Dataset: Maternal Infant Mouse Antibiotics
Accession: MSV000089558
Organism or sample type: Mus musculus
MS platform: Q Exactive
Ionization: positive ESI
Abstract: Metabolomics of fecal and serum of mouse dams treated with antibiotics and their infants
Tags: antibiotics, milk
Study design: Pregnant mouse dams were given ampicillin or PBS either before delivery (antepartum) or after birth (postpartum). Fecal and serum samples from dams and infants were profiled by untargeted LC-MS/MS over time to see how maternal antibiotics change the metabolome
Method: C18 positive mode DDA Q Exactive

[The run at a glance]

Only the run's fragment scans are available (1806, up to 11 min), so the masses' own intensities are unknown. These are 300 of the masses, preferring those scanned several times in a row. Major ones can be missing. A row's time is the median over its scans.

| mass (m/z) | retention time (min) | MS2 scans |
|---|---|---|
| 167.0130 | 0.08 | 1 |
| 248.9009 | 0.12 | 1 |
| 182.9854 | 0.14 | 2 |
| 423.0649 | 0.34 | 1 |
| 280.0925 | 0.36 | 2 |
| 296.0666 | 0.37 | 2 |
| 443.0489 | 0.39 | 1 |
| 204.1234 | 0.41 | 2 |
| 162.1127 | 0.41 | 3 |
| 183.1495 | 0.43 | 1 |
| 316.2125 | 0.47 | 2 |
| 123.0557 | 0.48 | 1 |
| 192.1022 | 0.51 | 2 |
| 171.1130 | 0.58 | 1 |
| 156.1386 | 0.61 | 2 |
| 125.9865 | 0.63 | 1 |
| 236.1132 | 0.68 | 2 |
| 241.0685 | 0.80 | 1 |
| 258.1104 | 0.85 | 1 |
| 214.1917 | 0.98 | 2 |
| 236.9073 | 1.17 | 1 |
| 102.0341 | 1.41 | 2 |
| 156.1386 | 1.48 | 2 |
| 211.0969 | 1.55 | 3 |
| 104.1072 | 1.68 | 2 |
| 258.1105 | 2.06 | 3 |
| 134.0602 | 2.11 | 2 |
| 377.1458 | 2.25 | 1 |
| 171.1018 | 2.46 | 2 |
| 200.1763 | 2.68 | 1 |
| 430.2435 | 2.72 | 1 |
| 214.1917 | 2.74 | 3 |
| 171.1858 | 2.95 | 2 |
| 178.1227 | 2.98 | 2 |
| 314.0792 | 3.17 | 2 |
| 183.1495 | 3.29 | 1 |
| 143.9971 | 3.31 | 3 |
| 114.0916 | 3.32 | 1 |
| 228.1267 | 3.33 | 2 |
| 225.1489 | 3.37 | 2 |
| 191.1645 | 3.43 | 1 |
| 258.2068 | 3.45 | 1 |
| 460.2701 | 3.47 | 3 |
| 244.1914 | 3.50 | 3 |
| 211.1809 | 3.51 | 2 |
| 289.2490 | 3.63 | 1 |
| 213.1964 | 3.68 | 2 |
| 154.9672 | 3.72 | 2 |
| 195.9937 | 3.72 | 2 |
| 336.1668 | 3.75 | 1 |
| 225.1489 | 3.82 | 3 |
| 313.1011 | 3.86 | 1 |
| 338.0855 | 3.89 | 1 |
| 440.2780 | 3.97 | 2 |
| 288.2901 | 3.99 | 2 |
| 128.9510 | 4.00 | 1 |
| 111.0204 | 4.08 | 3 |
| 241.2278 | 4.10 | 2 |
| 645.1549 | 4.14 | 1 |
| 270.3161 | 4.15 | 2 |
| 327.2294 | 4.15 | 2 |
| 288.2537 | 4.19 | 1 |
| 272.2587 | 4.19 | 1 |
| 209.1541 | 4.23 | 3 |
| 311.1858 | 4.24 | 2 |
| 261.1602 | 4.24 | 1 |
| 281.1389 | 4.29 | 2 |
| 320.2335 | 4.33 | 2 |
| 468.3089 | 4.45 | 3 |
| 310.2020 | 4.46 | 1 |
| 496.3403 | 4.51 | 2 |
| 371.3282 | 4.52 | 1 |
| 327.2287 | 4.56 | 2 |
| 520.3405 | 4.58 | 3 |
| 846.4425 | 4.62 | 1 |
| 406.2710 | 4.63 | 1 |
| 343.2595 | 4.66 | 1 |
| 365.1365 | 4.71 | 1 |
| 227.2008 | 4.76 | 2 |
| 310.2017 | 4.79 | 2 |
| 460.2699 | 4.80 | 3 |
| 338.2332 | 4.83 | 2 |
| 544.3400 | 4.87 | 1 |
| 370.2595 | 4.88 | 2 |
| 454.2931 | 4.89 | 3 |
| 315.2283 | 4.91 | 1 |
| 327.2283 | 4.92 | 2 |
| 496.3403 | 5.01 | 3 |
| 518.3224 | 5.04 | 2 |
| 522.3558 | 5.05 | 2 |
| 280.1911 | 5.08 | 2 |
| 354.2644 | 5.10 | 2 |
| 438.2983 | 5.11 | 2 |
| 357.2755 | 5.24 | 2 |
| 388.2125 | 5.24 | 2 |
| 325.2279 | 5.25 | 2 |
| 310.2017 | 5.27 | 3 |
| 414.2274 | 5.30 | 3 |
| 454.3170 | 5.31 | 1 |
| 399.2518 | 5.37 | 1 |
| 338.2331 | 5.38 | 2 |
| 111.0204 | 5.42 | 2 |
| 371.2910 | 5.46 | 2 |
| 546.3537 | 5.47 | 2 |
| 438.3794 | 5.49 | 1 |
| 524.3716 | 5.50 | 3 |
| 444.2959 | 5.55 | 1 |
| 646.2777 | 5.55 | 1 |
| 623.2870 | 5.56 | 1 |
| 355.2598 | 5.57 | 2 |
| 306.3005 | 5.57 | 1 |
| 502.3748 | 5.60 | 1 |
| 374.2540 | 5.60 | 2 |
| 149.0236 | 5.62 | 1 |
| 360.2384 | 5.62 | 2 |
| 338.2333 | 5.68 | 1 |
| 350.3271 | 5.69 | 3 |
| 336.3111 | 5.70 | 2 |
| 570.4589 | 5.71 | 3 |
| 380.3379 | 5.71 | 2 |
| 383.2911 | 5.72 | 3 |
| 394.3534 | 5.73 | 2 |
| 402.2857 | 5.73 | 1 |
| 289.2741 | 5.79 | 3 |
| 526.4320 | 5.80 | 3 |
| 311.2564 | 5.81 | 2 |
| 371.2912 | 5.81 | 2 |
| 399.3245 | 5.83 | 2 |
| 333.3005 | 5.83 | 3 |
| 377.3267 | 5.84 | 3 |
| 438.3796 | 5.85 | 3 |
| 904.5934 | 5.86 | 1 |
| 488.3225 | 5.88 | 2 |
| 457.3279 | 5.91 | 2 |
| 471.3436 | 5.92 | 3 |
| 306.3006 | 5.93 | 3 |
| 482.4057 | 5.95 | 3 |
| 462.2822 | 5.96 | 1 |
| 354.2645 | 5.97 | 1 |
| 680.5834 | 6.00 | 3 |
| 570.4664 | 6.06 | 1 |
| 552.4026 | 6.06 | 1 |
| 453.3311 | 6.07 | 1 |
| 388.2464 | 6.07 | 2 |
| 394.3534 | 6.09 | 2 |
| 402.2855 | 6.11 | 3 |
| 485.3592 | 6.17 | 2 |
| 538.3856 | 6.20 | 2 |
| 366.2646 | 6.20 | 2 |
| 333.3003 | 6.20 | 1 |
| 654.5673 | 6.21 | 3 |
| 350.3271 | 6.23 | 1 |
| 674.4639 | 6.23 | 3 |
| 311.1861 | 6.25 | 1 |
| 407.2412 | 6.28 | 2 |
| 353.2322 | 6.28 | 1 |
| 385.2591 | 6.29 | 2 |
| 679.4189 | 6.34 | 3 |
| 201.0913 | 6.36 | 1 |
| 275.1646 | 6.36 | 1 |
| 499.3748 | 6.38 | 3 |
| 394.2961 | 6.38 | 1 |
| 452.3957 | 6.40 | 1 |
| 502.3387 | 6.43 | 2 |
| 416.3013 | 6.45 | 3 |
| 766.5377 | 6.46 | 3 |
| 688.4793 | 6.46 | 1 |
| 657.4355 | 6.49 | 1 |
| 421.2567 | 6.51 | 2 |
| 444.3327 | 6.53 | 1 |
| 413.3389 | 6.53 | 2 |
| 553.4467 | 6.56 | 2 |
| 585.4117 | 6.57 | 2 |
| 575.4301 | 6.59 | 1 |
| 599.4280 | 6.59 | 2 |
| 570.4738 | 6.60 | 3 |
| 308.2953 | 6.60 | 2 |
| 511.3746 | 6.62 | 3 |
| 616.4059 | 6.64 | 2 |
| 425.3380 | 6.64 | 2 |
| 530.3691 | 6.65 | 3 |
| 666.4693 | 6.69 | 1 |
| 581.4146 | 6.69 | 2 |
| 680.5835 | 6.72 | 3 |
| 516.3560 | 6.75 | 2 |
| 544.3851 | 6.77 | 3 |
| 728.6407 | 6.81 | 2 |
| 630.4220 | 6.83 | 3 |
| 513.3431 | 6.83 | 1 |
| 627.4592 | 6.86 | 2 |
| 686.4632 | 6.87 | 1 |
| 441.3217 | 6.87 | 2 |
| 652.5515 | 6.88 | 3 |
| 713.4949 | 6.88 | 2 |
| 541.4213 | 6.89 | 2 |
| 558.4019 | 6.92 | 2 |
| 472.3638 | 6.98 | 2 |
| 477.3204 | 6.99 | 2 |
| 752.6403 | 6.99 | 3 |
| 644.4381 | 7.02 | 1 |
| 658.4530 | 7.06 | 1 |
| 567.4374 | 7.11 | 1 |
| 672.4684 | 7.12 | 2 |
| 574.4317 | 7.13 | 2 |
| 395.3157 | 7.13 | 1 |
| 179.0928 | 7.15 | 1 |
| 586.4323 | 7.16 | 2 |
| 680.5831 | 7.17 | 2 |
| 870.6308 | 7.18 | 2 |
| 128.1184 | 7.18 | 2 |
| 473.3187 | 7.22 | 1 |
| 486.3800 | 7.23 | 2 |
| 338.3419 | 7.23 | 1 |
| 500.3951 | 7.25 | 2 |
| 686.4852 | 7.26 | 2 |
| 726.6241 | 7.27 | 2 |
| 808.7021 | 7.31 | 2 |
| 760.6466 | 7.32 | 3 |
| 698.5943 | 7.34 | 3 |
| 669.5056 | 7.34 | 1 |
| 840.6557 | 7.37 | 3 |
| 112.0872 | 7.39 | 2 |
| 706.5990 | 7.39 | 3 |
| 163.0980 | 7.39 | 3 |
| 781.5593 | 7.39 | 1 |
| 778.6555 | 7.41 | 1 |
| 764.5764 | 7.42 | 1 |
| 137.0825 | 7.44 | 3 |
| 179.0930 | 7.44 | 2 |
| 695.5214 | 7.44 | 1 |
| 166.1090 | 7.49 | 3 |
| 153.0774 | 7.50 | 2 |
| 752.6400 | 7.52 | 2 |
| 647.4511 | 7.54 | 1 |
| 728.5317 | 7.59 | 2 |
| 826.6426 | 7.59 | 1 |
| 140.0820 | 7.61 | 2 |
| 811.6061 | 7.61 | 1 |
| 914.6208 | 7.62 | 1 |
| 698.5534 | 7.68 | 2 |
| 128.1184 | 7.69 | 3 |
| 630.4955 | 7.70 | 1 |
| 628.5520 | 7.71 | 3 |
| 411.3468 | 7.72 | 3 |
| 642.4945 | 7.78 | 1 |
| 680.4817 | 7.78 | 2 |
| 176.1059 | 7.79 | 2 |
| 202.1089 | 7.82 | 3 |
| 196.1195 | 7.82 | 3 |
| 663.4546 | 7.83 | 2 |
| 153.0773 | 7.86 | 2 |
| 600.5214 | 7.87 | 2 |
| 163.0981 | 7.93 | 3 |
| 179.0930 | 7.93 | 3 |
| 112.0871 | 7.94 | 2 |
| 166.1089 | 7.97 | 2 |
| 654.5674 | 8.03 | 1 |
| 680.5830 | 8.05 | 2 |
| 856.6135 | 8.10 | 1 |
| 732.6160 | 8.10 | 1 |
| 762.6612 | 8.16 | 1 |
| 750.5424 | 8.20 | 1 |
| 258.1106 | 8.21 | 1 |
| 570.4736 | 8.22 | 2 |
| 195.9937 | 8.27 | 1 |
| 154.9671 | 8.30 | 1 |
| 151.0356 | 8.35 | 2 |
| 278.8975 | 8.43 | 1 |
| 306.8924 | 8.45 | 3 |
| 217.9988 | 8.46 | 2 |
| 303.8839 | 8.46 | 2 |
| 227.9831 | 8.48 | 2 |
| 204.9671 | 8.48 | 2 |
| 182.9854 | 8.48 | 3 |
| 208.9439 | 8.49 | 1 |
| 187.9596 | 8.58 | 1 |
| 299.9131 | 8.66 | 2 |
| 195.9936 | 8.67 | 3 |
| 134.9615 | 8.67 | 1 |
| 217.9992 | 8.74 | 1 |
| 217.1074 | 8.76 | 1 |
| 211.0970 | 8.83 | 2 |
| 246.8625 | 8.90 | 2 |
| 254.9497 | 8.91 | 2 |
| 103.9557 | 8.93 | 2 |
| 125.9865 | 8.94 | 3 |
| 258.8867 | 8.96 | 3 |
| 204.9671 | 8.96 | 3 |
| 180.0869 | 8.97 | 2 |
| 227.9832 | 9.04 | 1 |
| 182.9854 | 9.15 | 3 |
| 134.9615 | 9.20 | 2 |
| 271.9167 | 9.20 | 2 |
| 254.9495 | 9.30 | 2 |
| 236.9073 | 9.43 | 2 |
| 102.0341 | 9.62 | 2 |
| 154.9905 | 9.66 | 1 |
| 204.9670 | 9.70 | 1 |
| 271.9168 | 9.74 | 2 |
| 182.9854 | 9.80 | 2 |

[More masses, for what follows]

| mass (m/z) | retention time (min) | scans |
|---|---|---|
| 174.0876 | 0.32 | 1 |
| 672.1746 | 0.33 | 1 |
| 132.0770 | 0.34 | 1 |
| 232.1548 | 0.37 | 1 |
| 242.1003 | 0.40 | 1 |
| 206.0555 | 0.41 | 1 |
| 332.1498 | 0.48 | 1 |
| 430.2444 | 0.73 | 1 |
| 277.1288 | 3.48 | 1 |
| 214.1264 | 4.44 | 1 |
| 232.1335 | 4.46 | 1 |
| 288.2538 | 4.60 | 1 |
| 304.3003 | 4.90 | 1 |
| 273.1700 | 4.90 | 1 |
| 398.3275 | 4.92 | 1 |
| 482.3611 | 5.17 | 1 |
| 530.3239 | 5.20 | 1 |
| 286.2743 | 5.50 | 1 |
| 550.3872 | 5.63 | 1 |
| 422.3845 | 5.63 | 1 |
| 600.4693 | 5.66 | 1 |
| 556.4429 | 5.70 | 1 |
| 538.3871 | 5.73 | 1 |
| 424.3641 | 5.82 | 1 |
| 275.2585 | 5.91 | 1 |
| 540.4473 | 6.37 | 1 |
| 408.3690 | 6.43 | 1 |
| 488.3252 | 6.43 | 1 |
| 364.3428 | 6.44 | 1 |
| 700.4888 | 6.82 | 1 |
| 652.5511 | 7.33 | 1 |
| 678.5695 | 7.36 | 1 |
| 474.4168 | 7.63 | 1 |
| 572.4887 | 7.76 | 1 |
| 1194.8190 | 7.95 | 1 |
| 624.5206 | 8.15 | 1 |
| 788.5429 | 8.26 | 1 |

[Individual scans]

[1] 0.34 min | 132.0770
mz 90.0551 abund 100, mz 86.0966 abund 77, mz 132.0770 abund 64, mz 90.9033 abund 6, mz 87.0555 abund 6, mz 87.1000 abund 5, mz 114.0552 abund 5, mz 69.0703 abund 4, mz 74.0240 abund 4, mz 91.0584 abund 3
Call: [M+H]+ of C4H9N3O2, probably Creatine, CN(CC(=O)O)C(=N)N. Class: Carboxylic acids and derivatives.
Candidates for C4H9N3O2 [M+H]+, with the chance of each: 0.88 Creatine, CN(CC(=O)O)C(=N)N | 0.12 not listed
Fragment ions: 132.0770 C4H10N3O2+ precursor | 90.0551 C3H8NO2+ loss of CH2N2 | 87.0555 C3H7N2O+ loss of CH3NO | 74.0240 C2H4NO2+ loss of C2H6N2

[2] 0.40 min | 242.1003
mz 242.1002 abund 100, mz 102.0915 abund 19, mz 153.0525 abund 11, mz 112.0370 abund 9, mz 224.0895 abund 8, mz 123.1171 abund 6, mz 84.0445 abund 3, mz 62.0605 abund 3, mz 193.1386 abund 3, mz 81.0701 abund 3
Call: [M+Na]+ of C9H17NO5; a weak lead is pantothenic acid, CC(C)(CO)C(O)C(=O)NCCC(=O)O or something close to it.
Candidates for C9H17NO5 [M+Na]+, with the chance of each: 0.49 pantothenic acid, CC(C)(CO)C(O)C(=O)NCCC(=O)O | 0.03 3-[(3,5-dihydroxy-3-methylpentanoyl)amino]propanoic acid, CC(O)(CCO)CC(=O)NCCC(=O)O | 0.48 not listed
Fragment ions: 242.1002 C9H17NNaO5+ precursor | 224.0895 C9H15NNaO4+ loss of H2O | 153.0525 C6H10NaO3+ loss of C3H7NO2 | 112.0370 C3H7NNaO2+ loss of C6H10O3 | 102.0915 C5H12NO+ loss of C4H5NaO4 | 84.0445 C4H6NO+ loss of C5H11NaO4 | 81.0701 C6H9+ loss of C3H8NNaO5 | 62.0605 C2H8NO+ loss of C7H9NaO4

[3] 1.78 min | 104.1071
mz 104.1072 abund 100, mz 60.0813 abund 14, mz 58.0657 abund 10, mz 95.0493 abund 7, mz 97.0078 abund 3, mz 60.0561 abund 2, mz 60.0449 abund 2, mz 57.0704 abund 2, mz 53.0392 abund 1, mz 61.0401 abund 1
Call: [M]+ of C5H14NO, probably Choline, C[N+](C)(C)CCO. Class: Organonitrogen compounds. A better scan would help confirm this.
Candidates for C5H14NO [M]+, with the chance of each: 0.86 Choline, C[N+](C)(C)CCO | 0.14 not listed
Fragment ions: 104.1072 C5H14NO+ precursor | 60.0813 C3H10N+ protonated trimethylamine | 60.0449 C2H6NO+ loss of C3H8 | 58.0657 C3H8N+ dimethyliminium | 57.0704 C4H9+ loss of CH5NO | 53.0392 C4H5+

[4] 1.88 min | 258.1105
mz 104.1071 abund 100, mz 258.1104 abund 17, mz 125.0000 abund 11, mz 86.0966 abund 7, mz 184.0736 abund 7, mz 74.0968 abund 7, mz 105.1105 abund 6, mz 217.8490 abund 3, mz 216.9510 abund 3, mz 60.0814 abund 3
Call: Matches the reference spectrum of Glycero-3-phosphocholine. Formula C8H21NO6P, ion [M]+, structure C[N+](C)(C)CCOP(=O)(O)OCC(O)CO. Class: Lipids and lipid-like molecules > Glycerophospholipids.
Fragment ions: 258.1104 C8H21NO6P+ precursor | 184.0736 C5H15NO4P+ loss of C3H6O2 | 125.0000 C2H6O4P+ loss of C6H15NO2 | 104.1071 C5H14NO+ loss of C3H7O5P | 86.0966 C5H12N+ loss of C3H9O6P | 60.0814 C3H10N+ loss of C5H11O6P

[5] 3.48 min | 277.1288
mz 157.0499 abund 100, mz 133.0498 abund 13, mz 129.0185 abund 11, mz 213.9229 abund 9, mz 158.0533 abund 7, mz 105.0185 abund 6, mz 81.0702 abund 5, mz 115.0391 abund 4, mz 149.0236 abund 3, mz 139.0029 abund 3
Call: [M+H]+ of C12H20O7: Triethyl citrate, CCOC(=O)CC(O)(CC(=O)OCC)C(=O)OCC. Class: Carboxylic acids and derivatives.
Candidates for C12H20O7 [M+H]+, with the chance of each: 0.92 Triethyl citrate, CCOC(=O)CC(O)(CC(=O)OCC)C(=O)OCC | 0.08 not listed
Fragment ions: 157.0499 C7H9O4+ loss of C5H12O3 | 133.0498 C5H9O4+ loss of C7H12O3 | 129.0185 C5H5O4+ loss of C7H16O3 | 115.0391 C5H7O3+ loss of C7H14O4 | 105.0185 C3H5O4+ loss of C9H16O3 | 81.0702 C6H9+ loss of C6H12O7

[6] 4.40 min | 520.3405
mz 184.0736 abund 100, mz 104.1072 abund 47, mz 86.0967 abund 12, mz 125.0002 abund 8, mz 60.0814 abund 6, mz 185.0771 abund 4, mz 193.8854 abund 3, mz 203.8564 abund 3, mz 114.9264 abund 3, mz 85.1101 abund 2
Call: [M+H]+ of LPC 18:2, C26H50NO7P (rule-based lipid annotation).
Fragment ions: 184.0736 C5H15NO4P+ | 125.0002 C2H6O4P+ | 104.1072 C5H14NO+ | 86.0967 C5H12N+ | 60.0814 C3H10N+

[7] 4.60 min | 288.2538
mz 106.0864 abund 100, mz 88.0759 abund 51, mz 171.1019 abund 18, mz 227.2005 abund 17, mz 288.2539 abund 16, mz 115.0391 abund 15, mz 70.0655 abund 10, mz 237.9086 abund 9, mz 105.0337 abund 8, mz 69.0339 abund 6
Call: [M+H]+ of C16H33NO3. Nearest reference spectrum Lauryl diethanolamide, CCCCCCCCCCCC(=O)N(CCO)CCO; the fit is partial, so an isomer is as likely. Chain isomers are possible. Compound class: Lipids and lipid-like molecules > Fatty Acyls.
Fragment ions: 288.2539 C16H34NO3+ precursor | 227.2005 C14H27O2+ loss of C2H7NO | 106.0864 C4H12NO2+ loss of C12H22O | 88.0759 C4H10NO+ | 70.0655 C4H8N+

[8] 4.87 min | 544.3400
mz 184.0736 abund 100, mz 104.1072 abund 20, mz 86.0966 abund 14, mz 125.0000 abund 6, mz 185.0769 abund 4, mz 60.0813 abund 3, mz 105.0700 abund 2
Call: Fragments are those of a lysophosphatidylcholine. Mass fits LPC 20:4, C28H50NO7P, as [M+H]+.
Fragment ions: 184.0736 C5H15NO4P+ | 125.0000 C2H6O4P+ | 104.1072 C5H14NO+ | 86.0966 C5H12N+

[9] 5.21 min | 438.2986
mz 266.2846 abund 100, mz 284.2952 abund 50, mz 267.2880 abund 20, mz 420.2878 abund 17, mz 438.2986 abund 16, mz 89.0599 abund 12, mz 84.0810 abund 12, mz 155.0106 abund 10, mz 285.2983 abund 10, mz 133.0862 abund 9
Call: [M+H]+ of C21H44NO6P. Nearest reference: LPE O-16:1; the fit is partial. The chain is known only by its carbons and double bonds. Compound class: ether lysophosphatidylethanolamine.
Fragment ions: 438.2986 C21H45NO6P+ precursor | 420.2878 C21H43NO5P+ loss of H2O | 284.2952 C18H38NO+ loss of C3H7O5P | 266.2846 C18H36N+ loss of C3H9O6P | 155.0106 C3H8O5P+ | 84.0810 C5H10N+

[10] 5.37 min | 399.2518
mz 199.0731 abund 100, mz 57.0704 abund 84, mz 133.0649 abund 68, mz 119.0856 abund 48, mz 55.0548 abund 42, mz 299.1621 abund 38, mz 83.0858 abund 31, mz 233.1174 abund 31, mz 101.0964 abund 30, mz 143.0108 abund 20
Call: [M+H]+ of C18H39O7P; best candidate, uncertain: Tri(butoxyethyl)phosphate, CCCCOCCOP(=O)(OCCOCCCC)OCCOCCCC.
Candidates for C18H39O7P [M+H]+, with the chance of each: 0.58 Tri(butoxyethyl)phosphate, CCCCOCCOP(=O)(OCCOCCCC)OCCOCCCC | 0.42 not listed
Fragment ions: 299.1621 C12H28O6P+ loss of C6H12O | 199.0731 C6H16O5P+ | 143.0108 C2H8O5P+ | 133.0649 C9H9O+ | 119.0856 C9H11+ | 101.0964 C6H13O+ | 83.0858 C6H11+ | 57.0704 C4H9+ | 55.0548 C4H7+

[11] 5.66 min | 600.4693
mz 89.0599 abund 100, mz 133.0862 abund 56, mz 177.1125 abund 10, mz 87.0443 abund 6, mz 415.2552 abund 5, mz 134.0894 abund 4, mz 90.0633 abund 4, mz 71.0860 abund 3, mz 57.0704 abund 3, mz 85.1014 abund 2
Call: [M+NH4]+ of C30H62O10; probably Polidocanol, CCCCCCCCCCCCOCCOCCOCCOCCOCCOCCOCCOCCOCCO or a near isomer. Class: Organooxygen compounds.
Fragment ions: 415.2552 C18H39O10+ loss of C12H27N | 177.1125 C8H17O4+ | 133.0862 C6H13O3+ | 89.0599 C4H9O2+ | 87.0443 C4H7O2+

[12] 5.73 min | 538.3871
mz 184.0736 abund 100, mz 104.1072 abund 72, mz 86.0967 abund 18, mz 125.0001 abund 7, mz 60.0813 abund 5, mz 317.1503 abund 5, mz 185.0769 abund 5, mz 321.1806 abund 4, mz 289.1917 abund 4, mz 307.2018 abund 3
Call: Level 3: LPC 19:0 | C27H56NO7P | [M+H]+. Branching and the place of the chain on the backbone are not determined.
Fragment ions: 184.0736 C5H15NO4P+ | 125.0001 C2H6O4P+ | 104.1072 C5H14NO+ | 86.0967 C5H12N+ | 60.0813 C3H10N+

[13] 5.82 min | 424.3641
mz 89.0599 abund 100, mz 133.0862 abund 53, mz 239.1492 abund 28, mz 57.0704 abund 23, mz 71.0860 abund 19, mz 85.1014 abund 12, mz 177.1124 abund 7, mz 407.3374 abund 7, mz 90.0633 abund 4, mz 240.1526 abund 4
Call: [M+NH4]+ of C22H46O6; a weak lead is Laureth-5, CCCCCCCCCCCCOCCOCCOCCOCCOCCO or something close to it. Class: Organooxygen compounds.
Fragment ions: 407.3374 C22H47O6+ loss of NH3 | 239.1492 C10H23O6+ loss of C12H27N | 85.1014 C6H13+ | 71.0860 C5H11+ | 57.0704 C4H9+

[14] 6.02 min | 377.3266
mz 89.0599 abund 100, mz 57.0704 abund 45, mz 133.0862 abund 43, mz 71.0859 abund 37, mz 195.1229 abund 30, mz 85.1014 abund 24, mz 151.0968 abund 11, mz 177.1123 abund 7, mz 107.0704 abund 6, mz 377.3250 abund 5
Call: [M+H]+ of C21H44O5; a weak lead is 2-[2-[2-(2-tridecoxyethoxy)ethoxy]ethoxy]ethanol, CCCCCCCCCCCCCOCCOCCOCCOCCO or something close to it. Class: Organooxygen compounds.
Fragment ions: 377.3250 C21H45O5+ precursor | 195.1229 C8H19O5+ loss of C13H26 | 151.0968 C6H15O4+ | 107.0704 C4H11O3+ | 85.1014 C6H13+ | 71.0859 C5H11+ | 57.0704 C4H9+

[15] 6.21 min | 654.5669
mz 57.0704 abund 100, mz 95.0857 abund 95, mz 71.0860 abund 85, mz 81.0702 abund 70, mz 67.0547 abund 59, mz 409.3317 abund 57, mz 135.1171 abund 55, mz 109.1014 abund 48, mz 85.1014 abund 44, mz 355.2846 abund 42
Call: [M+NH4]+ of TG 36:1, C39H72O6 (rule-based lipid annotation). Only the total of carbons and double bonds is known.
Fragment ions: 409.3317 C25H45O4+ | 355.2846 C21H39O4+ | 135.1171 C10H15+ | 109.1014 C8H13+ | 95.0857 C7H11+ | 85.1014 C6H13+ | 81.0702 C6H9+ | 71.0860 C5H11+ | 67.0547 C5H7+ | 57.0704 C4H9+

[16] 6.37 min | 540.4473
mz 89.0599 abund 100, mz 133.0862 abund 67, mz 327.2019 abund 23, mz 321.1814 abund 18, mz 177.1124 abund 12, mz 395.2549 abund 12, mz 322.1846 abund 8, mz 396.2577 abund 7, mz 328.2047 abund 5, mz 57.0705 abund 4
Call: [M+NH4]+ of C28H58O8; a weak lead is CCCCCCCCCCCCCCOCCOCCOCCOCCOCCOCCOCCO or something close to it. Class: Organooxygen compounds.
Fragment ions: 327.2019 C14H31O8+ | 57.0705 C4H9+

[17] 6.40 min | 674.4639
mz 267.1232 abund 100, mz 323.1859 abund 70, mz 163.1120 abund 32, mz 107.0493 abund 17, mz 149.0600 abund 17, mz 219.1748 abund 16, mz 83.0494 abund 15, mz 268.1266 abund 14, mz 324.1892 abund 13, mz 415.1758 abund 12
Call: [M+NH4]+ of C39H60O8, probably CC(C)(C)c1cc(CCC(=O)OCC(CO)(CO)COC(=O)CCc2cc(C(C)(C)C)c(O)c(C(C)(C)C)c2)cc(C(C)(C)C)c1O. Class: Benzene and substituted derivatives.
Candidates for C39H60O8 [M+NH4]+, with the chance of each: 0.75 CC(C)(C)c1cc(CCC(=O)OCC(CO)(CO)COC(=O)CCc2cc(C(C)(C)C)c(O)c(C(C)(C)C)c2)cc(C(C)(C)C)c1O | 0.25 not listed
Fragment ions: 323.1859 C18H27O5+ | 267.1232 C14H19O5+ | 219.1748 C15H23O+ | 163.1120 C11H15O+ | 149.0600 C9H9O2+ | 107.0493 C7H7O+ hydroxybenzyl | 83.0494 C5H7O+

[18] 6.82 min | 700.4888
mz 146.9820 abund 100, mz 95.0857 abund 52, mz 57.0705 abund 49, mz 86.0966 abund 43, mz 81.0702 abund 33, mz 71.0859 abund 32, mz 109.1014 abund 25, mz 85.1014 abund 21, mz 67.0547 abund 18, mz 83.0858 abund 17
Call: [M+Na]+ of PC 28:0, C36H72NO8P.
Fragment ions: 146.9820 C2H5NaO4P+ | 109.1014 C8H13+ | 95.0857 C7H11+ | 86.0966 C5H12N+ | 85.1014 C6H13+ | 83.0858 C6H11+ | 81.0702 C6H9+ | 71.0859 C5H11+ | 67.0547 C5H7+ | 57.0705 C4H9+

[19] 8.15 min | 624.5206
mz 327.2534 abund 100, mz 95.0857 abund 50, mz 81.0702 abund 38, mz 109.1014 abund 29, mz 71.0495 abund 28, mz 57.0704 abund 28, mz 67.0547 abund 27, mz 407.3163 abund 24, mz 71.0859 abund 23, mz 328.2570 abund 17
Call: triacylglycerol; TG 34:2; C37H66O6; [M+NH4]+.
Fragment ions: 407.3163 C25H43O4+ | 327.2534 C19H35O4+ | 109.1014 C8H13+ | 95.0857 C7H11+ | 81.0702 C6H9+ | 71.0859 C5H11+ | 71.0495 C4H7O+ | 67.0547 C5H7+ | 57.0704 C4H9+

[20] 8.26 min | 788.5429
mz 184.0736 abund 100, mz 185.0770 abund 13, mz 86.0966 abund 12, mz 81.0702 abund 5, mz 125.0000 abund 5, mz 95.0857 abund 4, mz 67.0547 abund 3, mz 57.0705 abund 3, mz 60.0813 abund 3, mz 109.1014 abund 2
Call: Probably PS 36:2, C42H78NO10P, as [M+H]+.
Fragment ions: 184.0736 C5H15NO4P+ | 125.0000 C2H6O4P+ | 95.0857 C7H11+ | 86.0966 C5H12N+ | 81.0702 C6H9+

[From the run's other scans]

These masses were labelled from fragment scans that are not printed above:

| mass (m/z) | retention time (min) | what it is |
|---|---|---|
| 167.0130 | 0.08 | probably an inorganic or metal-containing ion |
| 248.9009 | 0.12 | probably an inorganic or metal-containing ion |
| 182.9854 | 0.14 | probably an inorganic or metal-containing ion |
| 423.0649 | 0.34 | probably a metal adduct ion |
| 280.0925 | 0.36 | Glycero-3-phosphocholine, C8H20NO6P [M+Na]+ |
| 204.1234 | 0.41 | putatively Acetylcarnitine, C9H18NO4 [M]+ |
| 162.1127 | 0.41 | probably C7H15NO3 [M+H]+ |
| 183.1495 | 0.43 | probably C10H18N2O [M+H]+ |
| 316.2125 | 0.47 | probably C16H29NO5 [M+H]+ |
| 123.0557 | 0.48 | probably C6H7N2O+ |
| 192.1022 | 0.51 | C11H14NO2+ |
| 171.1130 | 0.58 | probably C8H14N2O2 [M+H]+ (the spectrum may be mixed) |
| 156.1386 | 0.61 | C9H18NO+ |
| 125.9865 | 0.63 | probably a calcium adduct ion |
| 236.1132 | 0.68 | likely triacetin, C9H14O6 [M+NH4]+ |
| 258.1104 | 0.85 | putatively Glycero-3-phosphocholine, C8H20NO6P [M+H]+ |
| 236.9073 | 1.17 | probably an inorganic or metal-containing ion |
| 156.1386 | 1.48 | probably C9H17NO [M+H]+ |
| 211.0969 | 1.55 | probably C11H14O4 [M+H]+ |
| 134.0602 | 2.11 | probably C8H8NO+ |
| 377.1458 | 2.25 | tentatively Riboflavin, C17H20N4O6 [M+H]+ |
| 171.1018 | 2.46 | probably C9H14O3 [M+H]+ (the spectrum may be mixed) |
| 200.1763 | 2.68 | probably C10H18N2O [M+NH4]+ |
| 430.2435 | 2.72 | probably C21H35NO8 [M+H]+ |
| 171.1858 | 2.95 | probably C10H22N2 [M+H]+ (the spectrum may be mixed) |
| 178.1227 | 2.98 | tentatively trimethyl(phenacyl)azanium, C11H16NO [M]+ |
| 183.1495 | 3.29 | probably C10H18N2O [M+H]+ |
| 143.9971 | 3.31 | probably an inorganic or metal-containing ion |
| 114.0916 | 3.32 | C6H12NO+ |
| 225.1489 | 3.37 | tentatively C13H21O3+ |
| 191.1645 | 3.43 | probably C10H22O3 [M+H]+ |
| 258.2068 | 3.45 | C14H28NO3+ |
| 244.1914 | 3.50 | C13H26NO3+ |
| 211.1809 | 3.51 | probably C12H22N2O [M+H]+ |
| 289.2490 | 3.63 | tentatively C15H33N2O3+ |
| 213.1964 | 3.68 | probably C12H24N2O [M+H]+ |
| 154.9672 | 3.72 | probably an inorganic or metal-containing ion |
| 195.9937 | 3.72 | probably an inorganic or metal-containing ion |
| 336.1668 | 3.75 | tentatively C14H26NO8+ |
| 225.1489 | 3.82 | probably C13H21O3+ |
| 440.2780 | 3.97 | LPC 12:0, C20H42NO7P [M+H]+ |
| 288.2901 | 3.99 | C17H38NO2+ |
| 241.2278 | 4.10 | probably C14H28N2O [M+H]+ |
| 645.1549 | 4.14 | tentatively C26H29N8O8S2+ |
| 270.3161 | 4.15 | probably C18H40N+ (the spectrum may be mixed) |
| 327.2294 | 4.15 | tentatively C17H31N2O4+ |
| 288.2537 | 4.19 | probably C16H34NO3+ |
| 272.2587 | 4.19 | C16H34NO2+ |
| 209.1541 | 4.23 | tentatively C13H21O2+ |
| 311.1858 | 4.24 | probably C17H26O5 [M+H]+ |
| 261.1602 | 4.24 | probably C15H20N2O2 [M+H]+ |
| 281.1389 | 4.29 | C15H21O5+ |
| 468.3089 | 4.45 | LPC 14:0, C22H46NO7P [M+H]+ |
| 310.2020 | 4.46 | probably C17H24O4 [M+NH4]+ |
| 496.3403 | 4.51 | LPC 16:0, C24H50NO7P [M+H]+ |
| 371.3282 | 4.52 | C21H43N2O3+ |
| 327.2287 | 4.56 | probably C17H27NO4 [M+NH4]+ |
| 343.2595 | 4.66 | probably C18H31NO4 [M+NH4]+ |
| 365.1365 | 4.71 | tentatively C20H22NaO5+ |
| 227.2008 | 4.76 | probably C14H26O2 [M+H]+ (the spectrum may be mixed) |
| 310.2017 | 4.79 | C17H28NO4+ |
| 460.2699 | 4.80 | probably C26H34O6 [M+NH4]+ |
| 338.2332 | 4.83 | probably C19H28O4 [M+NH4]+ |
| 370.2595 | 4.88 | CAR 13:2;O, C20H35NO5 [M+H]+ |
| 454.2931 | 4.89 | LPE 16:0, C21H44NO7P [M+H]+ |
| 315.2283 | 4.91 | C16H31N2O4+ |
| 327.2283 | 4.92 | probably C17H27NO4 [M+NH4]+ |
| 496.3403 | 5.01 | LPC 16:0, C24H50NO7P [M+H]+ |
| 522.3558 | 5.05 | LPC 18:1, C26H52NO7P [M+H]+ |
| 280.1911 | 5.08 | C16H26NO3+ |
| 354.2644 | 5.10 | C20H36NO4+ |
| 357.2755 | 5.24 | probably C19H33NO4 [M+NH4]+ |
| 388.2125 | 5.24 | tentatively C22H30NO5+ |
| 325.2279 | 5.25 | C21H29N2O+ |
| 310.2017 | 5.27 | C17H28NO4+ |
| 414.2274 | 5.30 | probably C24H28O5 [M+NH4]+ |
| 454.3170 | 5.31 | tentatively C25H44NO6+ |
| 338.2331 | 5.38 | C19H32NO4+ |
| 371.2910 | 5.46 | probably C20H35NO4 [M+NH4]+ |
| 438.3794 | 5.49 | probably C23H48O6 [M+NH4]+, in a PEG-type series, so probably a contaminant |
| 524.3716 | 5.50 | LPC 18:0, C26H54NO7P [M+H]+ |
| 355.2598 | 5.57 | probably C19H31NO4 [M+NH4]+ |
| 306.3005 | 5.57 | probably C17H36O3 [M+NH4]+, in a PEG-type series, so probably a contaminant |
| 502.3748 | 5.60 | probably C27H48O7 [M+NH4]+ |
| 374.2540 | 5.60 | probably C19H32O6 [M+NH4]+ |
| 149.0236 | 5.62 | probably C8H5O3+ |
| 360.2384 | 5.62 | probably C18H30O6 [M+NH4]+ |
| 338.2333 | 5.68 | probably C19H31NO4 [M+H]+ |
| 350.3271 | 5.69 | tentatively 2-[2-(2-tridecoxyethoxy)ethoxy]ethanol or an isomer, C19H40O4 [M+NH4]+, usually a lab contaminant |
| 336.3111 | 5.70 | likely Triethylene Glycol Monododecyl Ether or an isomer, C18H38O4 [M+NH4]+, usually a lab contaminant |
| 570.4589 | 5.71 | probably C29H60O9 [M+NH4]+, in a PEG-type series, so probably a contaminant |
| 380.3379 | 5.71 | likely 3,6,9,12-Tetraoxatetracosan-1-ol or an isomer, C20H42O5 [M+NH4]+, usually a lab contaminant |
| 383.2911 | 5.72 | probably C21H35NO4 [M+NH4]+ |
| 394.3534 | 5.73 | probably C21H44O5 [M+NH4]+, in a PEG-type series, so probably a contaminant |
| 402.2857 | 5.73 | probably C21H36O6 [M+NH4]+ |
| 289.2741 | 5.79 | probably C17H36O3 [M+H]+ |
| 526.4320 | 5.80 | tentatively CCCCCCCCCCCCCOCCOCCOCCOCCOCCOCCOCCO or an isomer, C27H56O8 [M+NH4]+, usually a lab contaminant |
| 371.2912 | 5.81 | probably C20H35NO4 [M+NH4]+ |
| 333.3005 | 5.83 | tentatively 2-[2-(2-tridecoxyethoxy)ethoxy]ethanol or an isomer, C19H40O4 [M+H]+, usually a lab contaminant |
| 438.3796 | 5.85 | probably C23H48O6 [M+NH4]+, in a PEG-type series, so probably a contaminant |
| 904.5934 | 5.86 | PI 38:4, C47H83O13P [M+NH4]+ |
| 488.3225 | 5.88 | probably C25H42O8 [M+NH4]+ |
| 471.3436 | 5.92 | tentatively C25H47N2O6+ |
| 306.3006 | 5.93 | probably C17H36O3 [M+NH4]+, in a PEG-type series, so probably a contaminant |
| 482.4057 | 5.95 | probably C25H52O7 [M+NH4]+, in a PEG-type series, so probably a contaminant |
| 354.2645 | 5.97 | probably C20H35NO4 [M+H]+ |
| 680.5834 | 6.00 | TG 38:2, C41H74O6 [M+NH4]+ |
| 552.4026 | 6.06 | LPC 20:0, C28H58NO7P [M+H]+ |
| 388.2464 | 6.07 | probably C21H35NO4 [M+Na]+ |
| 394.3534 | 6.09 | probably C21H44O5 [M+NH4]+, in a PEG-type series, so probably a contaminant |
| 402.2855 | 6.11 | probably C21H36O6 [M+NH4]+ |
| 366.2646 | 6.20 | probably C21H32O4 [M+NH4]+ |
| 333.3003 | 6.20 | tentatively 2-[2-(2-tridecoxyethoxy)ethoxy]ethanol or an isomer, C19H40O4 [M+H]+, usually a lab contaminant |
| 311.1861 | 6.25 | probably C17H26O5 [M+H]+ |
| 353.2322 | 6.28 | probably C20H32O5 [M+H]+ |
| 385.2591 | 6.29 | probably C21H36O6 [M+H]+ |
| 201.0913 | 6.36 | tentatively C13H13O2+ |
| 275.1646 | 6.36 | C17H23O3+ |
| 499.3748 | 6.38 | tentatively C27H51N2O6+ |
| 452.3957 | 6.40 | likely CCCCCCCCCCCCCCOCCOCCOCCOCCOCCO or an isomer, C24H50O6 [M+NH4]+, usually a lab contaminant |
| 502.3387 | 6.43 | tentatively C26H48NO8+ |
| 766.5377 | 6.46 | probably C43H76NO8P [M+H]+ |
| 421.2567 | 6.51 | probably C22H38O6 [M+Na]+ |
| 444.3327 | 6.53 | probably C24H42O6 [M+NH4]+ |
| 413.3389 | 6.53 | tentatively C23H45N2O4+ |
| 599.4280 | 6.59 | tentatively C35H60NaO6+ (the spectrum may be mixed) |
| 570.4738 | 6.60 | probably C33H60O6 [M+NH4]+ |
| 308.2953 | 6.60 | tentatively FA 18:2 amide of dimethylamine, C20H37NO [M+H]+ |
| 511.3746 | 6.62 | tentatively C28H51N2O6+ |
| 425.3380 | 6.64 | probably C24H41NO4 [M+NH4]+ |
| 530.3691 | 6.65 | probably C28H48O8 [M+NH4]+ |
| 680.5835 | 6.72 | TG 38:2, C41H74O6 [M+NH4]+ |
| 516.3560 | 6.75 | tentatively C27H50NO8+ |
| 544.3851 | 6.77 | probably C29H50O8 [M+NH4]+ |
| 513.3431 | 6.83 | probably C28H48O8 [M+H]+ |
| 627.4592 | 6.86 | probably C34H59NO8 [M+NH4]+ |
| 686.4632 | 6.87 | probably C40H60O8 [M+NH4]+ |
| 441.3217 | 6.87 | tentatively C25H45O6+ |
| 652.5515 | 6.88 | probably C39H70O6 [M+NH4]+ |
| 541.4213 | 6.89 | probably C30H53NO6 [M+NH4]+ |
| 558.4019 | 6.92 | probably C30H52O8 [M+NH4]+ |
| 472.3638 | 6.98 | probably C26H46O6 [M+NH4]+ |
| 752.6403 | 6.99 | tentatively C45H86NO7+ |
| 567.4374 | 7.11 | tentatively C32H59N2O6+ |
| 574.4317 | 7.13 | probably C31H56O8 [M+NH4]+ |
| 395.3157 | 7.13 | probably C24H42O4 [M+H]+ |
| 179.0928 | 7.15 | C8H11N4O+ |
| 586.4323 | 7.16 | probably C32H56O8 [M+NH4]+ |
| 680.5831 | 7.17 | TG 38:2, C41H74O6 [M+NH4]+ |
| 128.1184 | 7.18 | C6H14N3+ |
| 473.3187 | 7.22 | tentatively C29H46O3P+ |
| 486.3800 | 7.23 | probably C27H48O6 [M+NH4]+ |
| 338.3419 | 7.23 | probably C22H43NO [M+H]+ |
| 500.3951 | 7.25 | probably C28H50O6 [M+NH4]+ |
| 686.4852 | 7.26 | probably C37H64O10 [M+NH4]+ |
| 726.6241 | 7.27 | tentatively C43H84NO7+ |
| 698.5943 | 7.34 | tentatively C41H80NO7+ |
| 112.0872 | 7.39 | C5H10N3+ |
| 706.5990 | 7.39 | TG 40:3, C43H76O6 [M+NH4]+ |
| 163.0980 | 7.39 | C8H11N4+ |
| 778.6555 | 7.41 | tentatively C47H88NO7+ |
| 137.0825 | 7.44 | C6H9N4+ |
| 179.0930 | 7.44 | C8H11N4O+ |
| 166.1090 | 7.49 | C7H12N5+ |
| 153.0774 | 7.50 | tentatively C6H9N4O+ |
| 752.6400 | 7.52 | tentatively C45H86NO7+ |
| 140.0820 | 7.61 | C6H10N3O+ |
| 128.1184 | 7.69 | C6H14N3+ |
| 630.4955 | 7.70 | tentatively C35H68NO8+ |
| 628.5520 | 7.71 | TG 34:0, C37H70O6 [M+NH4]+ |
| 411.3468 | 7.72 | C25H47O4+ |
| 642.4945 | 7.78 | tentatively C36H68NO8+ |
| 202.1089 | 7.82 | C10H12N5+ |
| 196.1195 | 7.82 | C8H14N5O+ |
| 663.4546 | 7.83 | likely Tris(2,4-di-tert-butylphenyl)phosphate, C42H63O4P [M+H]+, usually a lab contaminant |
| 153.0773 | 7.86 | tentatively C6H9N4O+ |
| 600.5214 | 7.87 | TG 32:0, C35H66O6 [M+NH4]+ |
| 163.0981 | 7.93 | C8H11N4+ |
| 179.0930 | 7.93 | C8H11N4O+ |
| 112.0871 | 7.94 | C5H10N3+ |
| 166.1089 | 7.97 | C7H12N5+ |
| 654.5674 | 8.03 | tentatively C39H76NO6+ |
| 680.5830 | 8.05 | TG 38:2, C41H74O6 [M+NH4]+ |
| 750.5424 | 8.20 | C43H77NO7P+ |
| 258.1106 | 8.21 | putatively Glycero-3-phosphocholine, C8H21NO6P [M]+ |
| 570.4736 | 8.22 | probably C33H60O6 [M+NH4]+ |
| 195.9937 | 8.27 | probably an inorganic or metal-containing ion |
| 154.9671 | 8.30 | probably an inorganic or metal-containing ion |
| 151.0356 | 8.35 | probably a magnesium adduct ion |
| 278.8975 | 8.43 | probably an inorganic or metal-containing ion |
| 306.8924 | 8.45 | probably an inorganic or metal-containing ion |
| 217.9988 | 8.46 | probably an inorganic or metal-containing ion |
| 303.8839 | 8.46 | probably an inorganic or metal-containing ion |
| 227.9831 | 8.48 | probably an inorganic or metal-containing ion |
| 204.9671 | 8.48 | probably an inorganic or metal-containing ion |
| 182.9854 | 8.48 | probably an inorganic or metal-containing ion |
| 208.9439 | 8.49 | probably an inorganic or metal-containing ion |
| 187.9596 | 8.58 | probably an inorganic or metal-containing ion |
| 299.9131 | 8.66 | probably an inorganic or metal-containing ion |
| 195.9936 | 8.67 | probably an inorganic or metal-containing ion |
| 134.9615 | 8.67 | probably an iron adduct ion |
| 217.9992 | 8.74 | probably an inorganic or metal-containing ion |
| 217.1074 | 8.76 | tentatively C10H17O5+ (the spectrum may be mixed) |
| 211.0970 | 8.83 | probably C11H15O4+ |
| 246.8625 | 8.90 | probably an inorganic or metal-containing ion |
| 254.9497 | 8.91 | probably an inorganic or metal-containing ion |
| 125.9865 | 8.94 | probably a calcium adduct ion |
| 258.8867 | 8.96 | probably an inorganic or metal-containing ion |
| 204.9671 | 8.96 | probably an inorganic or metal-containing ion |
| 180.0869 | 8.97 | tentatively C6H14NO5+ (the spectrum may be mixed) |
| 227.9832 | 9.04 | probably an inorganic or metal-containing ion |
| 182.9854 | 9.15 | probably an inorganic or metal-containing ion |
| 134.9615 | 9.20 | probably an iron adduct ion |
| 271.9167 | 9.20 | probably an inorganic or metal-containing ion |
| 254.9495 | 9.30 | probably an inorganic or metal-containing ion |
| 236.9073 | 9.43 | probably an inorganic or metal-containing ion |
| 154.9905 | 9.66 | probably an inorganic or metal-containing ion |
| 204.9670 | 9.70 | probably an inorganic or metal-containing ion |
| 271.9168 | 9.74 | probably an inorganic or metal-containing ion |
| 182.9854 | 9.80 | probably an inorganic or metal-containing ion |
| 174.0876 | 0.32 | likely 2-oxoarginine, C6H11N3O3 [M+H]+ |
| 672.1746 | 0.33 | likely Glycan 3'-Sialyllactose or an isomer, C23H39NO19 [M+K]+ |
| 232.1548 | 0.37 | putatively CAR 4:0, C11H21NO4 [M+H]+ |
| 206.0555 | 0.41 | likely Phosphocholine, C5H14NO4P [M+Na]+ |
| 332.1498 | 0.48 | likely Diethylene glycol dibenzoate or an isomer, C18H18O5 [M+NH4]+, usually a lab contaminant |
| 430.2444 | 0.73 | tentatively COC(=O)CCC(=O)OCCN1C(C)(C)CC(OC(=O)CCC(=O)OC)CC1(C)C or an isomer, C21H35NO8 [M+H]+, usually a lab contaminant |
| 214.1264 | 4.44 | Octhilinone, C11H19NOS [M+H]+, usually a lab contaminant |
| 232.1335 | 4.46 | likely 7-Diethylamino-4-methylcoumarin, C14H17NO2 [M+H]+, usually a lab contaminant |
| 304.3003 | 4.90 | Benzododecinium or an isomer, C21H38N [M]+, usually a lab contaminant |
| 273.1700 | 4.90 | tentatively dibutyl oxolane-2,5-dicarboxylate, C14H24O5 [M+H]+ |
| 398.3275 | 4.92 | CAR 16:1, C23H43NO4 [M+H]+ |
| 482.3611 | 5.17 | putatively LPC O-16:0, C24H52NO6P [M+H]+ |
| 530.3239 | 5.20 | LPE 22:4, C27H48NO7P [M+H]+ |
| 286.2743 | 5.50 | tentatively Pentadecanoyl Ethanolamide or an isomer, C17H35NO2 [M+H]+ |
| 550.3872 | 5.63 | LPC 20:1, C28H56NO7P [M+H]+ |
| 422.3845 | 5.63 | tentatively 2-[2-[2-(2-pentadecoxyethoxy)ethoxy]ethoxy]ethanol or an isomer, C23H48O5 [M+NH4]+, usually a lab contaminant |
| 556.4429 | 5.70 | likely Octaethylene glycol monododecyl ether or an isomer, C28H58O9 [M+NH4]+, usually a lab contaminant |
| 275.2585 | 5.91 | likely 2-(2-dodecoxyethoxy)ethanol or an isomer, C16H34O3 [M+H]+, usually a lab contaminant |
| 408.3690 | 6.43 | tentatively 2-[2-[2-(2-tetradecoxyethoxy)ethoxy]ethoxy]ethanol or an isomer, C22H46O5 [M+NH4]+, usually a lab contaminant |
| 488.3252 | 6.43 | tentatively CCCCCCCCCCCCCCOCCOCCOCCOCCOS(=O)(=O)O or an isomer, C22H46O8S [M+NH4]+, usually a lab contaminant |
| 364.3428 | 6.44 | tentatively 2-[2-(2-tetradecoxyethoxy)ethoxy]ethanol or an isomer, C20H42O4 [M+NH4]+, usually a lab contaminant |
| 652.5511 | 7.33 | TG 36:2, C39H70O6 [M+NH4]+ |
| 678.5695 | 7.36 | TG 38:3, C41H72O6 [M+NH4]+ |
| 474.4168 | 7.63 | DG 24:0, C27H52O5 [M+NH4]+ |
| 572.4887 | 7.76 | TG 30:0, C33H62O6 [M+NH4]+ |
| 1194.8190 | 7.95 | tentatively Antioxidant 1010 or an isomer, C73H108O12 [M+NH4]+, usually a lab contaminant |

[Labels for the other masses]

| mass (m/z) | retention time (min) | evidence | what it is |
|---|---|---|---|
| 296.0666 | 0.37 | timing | probably [M+K]+ of the molecule that gives 280.0925 (Glycero-3-phosphocholine) |
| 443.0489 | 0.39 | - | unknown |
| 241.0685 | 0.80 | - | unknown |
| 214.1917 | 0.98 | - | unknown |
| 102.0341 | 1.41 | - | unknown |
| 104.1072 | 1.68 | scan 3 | likely Choline, C5H14NO [M]+ |
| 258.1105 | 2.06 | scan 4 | putatively Glycero-3-phosphocholine, C8H21NO6P [M]+ |
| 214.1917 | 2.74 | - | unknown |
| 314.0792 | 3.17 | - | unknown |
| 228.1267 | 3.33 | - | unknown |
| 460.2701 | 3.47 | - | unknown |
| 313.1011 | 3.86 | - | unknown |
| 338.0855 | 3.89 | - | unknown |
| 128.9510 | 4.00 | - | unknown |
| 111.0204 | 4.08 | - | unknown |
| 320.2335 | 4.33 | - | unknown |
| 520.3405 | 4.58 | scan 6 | LPC 18:2, C26H50NO7P [M+H]+ |
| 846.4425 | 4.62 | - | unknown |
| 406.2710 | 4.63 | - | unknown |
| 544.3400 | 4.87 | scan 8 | LPC 20:4, C28H50NO7P [M+H]+ |
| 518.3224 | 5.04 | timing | probably [M+Na]+ of the molecule that gives 496.3403 (LPC 16:0) |
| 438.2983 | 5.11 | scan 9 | tentatively LPE O-16:1 or an isomer, C21H44NO6P [M+H]+ |
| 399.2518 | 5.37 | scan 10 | tentatively Tri(butoxyethyl)phosphate, C18H39O7P [M+H]+, usually a lab contaminant |
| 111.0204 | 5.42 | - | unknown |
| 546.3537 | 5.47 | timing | probably [M+Na]+ of the molecule that gives 524.3716 (LPC 18:0) |
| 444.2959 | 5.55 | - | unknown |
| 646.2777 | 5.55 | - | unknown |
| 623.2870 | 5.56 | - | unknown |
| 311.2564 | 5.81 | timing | probably [M+Na]+ of the molecule that gives 289.2741 (C17H36O3) |
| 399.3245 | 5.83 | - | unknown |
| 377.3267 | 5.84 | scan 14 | tentatively 2-[2-[2-(2-tridecoxyethoxy)ethoxy]ethoxy]ethanol or an isomer, C21H44O5 [M+H]+, usually a lab contaminant |
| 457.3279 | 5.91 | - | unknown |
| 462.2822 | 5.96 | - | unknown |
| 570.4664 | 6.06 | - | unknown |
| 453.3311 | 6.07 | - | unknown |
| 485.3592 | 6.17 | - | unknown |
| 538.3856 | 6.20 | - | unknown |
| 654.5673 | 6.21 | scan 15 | TG 36:1, C39H72O6 [M+NH4]+ |
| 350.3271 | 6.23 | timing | probably [M+NH4]+ of the molecule that gives 333.3003 (tentatively 2-[2-(2-tridecoxyethoxy)ethoxy]ethanol or an isomer), usually a lab contaminant |
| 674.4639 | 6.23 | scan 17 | likely CC(C)(C)c1cc(CCC(=O)OCC(CO)(CO)COC(=O)CCc2cc(C(C)(C)C)c(O)c(C(C)(C)C)c2)cc(C(C)(C)C)c1O, C39H60O8 [M+NH4]+, usually a lab contaminant |
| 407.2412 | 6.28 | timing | probably [M+Na]+ of the molecule that gives 385.2591 (C21H36O6) |
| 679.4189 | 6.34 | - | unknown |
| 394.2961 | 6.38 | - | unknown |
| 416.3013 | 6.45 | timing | probably [M+NH4]+ of the molecule that gives 421.2567 (C22H38O6) |
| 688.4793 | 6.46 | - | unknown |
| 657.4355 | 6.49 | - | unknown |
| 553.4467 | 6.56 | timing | probably [M+H]+ of the molecule that gives 570.4738 (C33H60O6) |
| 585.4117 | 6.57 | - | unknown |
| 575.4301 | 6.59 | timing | probably [M+Na]+ of the molecule that gives 570.4738 (C33H60O6) |
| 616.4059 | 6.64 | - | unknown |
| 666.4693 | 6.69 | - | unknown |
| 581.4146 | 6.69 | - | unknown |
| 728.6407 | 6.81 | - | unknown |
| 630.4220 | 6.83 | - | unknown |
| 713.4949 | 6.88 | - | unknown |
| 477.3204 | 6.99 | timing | probably [M+Na]+ of the molecule that gives 472.3638 (C26H46O6) |
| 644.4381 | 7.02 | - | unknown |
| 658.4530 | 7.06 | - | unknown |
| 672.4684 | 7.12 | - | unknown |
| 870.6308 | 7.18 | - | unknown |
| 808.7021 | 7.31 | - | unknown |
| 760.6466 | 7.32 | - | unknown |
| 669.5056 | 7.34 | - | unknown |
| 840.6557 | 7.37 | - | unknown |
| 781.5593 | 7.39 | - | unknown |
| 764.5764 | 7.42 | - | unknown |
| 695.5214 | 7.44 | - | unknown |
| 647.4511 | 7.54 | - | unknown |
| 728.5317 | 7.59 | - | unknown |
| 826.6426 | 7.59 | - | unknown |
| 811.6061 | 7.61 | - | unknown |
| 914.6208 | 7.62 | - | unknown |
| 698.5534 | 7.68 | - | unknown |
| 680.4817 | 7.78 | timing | probably [M+NH4]+ of the molecule that gives 663.4546 (likely Tris(2,4-di-tert-butylphenyl)phosphate), usually a lab contaminant |
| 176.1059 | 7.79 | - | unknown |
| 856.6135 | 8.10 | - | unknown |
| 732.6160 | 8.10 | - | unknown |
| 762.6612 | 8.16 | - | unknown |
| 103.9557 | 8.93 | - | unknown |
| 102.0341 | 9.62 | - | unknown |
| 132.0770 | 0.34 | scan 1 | likely Creatine, C4H9N3O2 [M+H]+ |
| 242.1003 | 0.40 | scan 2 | tentatively pantothenic acid or an isomer, C9H17NO5 [M+Na]+ |
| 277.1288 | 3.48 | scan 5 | Triethyl citrate, C12H20O7 [M+H]+, usually a lab contaminant |
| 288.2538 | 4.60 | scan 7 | tentatively Lauryl diethanolamide or an isomer, C16H33NO3 [M+H]+, usually a lab contaminant |
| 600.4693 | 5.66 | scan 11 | likely Polidocanol or an isomer, C30H62O10 [M+NH4]+, usually a lab contaminant |
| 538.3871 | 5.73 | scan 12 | LPC 19:0, C27H56NO7P [M+H]+ |
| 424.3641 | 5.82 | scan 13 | tentatively Laureth-5 or an isomer, C22H46O6 [M+NH4]+, usually a lab contaminant |
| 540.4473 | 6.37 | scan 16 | tentatively CCCCCCCCCCCCCCOCCOCCOCCOCCOCCOCCOCCO or an isomer, C28H58O8 [M+NH4]+, usually a lab contaminant |
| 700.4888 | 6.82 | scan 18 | PC 28:0, C36H72NO8P [M+Na]+ |
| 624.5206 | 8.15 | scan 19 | TG 34:2, C37H66O6 [M+NH4]+ |
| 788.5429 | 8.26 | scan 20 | likely PS 36:2, C42H78NO10P [M+H]+ |

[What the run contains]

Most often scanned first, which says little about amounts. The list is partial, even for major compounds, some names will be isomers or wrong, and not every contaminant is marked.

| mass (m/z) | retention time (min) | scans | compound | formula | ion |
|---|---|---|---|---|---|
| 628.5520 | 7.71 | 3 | TG 34:0 | C37H70O6 | [M+NH4]+ |
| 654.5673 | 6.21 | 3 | TG 36:1 | C39H72O6 | [M+NH4]+ |
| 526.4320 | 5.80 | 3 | tentatively CCCCCCCCCCCCCOCCOCCOCCOCCOCCOCCOCCO or an isomer, usually a lab contaminant | C27H56O8 | [M+NH4]+ |
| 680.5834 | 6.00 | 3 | TG 38:2 | C41H74O6 | [M+NH4]+ |
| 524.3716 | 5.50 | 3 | LPC 18:0 | C26H54NO7P | [M+H]+ |
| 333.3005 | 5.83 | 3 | tentatively 2-[2-(2-tridecoxyethoxy)ethoxy]ethanol or an isomer, usually a lab contaminant | C19H40O4 | [M+H]+ |
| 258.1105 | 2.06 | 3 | putatively Glycero-3-phosphocholine | C8H21NO6P | [M]+ |
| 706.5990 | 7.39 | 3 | TG 40:3 | C43H76O6 | [M+NH4]+ |
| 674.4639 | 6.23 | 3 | likely CC(C)(C)c1cc(CCC(=O)OCC(CO)(CO)COC(=O)CCc2cc(C(C)(C)C)c(O)c(C(C)(C)C)c2)cc(C(C)(C)C)c1O, usually a lab contaminant | C39H60O8 | [M+NH4]+ |
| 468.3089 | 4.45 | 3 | LPC 14:0 | C22H46NO7P | [M+H]+ |
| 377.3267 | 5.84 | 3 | tentatively 2-[2-[2-(2-tridecoxyethoxy)ethoxy]ethoxy]ethanol or an isomer, usually a lab contaminant | C21H44O5 | [M+H]+ |
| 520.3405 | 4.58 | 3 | LPC 18:2 | C26H50NO7P | [M+H]+ |
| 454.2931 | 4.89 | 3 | LPE 16:0 | C21H44NO7P | [M+H]+ |
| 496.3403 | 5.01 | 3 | LPC 16:0 | C24H50NO7P | [M+H]+ |
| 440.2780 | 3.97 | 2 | LPC 12:0 | C20H42NO7P | [M+H]+ |
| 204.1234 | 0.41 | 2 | putatively Acetylcarnitine | C9H18NO4 | [M]+ |
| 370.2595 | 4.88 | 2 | CAR 13:2;O | C20H35NO5 | [M+H]+ |
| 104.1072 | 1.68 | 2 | likely Choline | C5H14NO | [M]+ |
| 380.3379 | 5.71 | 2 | likely 3,6,9,12-Tetraoxatetracosan-1-ol or an isomer, usually a lab contaminant | C20H42O5 | [M+NH4]+ |
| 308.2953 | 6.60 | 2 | tentatively FA 18:2 amide of dimethylamine | C20H37NO | [M+H]+ |
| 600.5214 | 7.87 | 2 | TG 32:0 | C35H66O6 | [M+NH4]+ |
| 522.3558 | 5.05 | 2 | LPC 18:1 | C26H52NO7P | [M+H]+ |
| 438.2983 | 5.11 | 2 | tentatively LPE O-16:1 or an isomer | C21H44NO6P | [M+H]+ |
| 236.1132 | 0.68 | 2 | likely triacetin | C9H14O6 | [M+NH4]+ |
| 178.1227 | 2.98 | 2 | tentatively trimethyl(phenacyl)azanium | C11H16NO | [M]+ |
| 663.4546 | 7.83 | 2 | likely Tris(2,4-di-tert-butylphenyl)phosphate, usually a lab contaminant | C42H63O4P | [M+H]+ |
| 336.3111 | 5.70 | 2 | likely Triethylene Glycol Monododecyl Ether or an isomer, usually a lab contaminant | C18H38O4 | [M+NH4]+ |
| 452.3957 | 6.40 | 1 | likely CCCCCCCCCCCCCCOCCOCCOCCOCCOCCO or an isomer, usually a lab contaminant | C24H50O6 | [M+NH4]+ |
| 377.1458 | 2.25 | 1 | tentatively Riboflavin | C17H20N4O6 | [M+H]+ |
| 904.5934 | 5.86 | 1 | PI 38:4 | C47H83O13P | [M+NH4]+ |
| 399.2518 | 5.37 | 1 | tentatively Tri(butoxyethyl)phosphate, usually a lab contaminant | C18H39O7P | [M+H]+ |
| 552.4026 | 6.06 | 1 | LPC 20:0 | C28H58NO7P | [M+H]+ |
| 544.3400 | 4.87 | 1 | LPC 20:4 | C28H50NO7P | [M+H]+ |
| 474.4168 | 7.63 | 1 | DG 24:0 | C27H52O5 | [M+NH4]+ |
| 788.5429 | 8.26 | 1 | likely PS 36:2 | C42H78NO10P | [M+H]+ |
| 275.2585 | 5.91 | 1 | likely 2-(2-dodecoxyethoxy)ethanol or an isomer, usually a lab contaminant | C16H34O3 | [M+H]+ |
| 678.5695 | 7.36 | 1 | TG 38:3 | C41H72O6 | [M+NH4]+ |
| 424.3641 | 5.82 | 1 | tentatively Laureth-5 or an isomer, usually a lab contaminant | C22H46O6 | [M+NH4]+ |
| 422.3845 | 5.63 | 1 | tentatively 2-[2-[2-(2-pentadecoxyethoxy)ethoxy]ethoxy]ethanol or an isomer, usually a lab contaminant | C23H48O5 | [M+NH4]+ |
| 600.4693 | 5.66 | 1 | likely Polidocanol or an isomer, usually a lab contaminant | C30H62O10 | [M+NH4]+ |
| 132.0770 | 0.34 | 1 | likely Creatine | C4H9N3O2 | [M+H]+ |
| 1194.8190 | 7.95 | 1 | tentatively Antioxidant 1010 or an isomer, usually a lab contaminant | C73H108O12 | [M+NH4]+ |
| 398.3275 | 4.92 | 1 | CAR 16:1 | C23H43NO4 | [M+H]+ |
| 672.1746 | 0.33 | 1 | likely Glycan 3'-Sialyllactose or an isomer | C23H39NO19 | [M+K]+ |
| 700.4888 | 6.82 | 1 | PC 28:0 | C36H72NO8P | [M+Na]+ |
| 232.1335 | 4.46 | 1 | likely 7-Diethylamino-4-methylcoumarin, usually a lab contaminant | C14H17NO2 | [M+H]+ |
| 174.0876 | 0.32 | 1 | likely 2-oxoarginine | C6H11N3O3 | [M+H]+ |
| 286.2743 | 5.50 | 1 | tentatively Pentadecanoyl Ethanolamide or an isomer | C17H35NO2 | [M+H]+ |
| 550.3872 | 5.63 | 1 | LPC 20:1 | C28H56NO7P | [M+H]+ |
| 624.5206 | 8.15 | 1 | TG 34:2 | C37H66O6 | [M+NH4]+ |
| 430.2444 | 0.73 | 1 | tentatively COC(=O)CCC(=O)OCCN1C(C)(C)CC(OC(=O)CCC(=O)OC)CC1(C)C or an isomer, usually a lab contaminant | C21H35NO8 | [M+H]+ |
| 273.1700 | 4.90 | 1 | tentatively dibutyl oxolane-2,5-dicarboxylate | C14H24O5 | [M+H]+ |
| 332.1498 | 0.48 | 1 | likely Diethylene glycol dibenzoate or an isomer, usually a lab contaminant | C18H18O5 | [M+NH4]+ |
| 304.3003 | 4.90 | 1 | Benzododecinium or an isomer, usually a lab contaminant | C21H38N | [M]+ |
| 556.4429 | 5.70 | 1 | likely Octaethylene glycol monododecyl ether or an isomer, usually a lab contaminant | C28H58O9 | [M+NH4]+ |
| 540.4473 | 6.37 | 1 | tentatively CCCCCCCCCCCCCCOCCOCCOCCOCCOCCOCCOCCO or an isomer, usually a lab contaminant | C28H58O8 | [M+NH4]+ |
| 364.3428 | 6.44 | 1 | tentatively 2-[2-(2-tetradecoxyethoxy)ethoxy]ethanol or an isomer, usually a lab contaminant | C20H42O4 | [M+NH4]+ |
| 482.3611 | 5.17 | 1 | putatively LPC O-16:0 | C24H52NO6P | [M+H]+ |
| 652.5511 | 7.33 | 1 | TG 36:2 | C39H70O6 | [M+NH4]+ |
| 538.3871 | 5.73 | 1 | LPC 19:0 | C27H56NO7P | [M+H]+ |
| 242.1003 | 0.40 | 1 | tentatively pantothenic acid or an isomer | C9H17NO5 | [M+Na]+ |
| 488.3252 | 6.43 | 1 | tentatively CCCCCCCCCCCCCCOCCOCCOCCOCCOS(=O)(=O)O or an isomer, usually a lab contaminant | C22H46O8S | [M+NH4]+ |
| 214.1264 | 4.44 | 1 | Octhilinone, usually a lab contaminant | C11H19NOS | [M+H]+ |
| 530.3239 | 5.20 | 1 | LPE 22:4 | C27H48NO7P | [M+H]+ |
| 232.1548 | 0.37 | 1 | putatively CAR 4:0 | C11H21NO4 | [M+H]+ |
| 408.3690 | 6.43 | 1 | tentatively 2-[2-[2-(2-tetradecoxyethoxy)ethoxy]ethoxy]ethanol or an isomer, usually a lab contaminant | C22H46O5 | [M+NH4]+ |
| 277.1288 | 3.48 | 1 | Triethyl citrate, usually a lab contaminant | C12H20O7 | [M+H]+ |
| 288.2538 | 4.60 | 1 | tentatively Lauryl diethanolamide or an isomer, usually a lab contaminant | C16H33NO3 | [M+H]+ |
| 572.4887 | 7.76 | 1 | TG 30:0 | C33H62O6 | [M+NH4]+ |
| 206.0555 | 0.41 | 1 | likely Phosphocholine | C5H14NO4P | [M+Na]+ |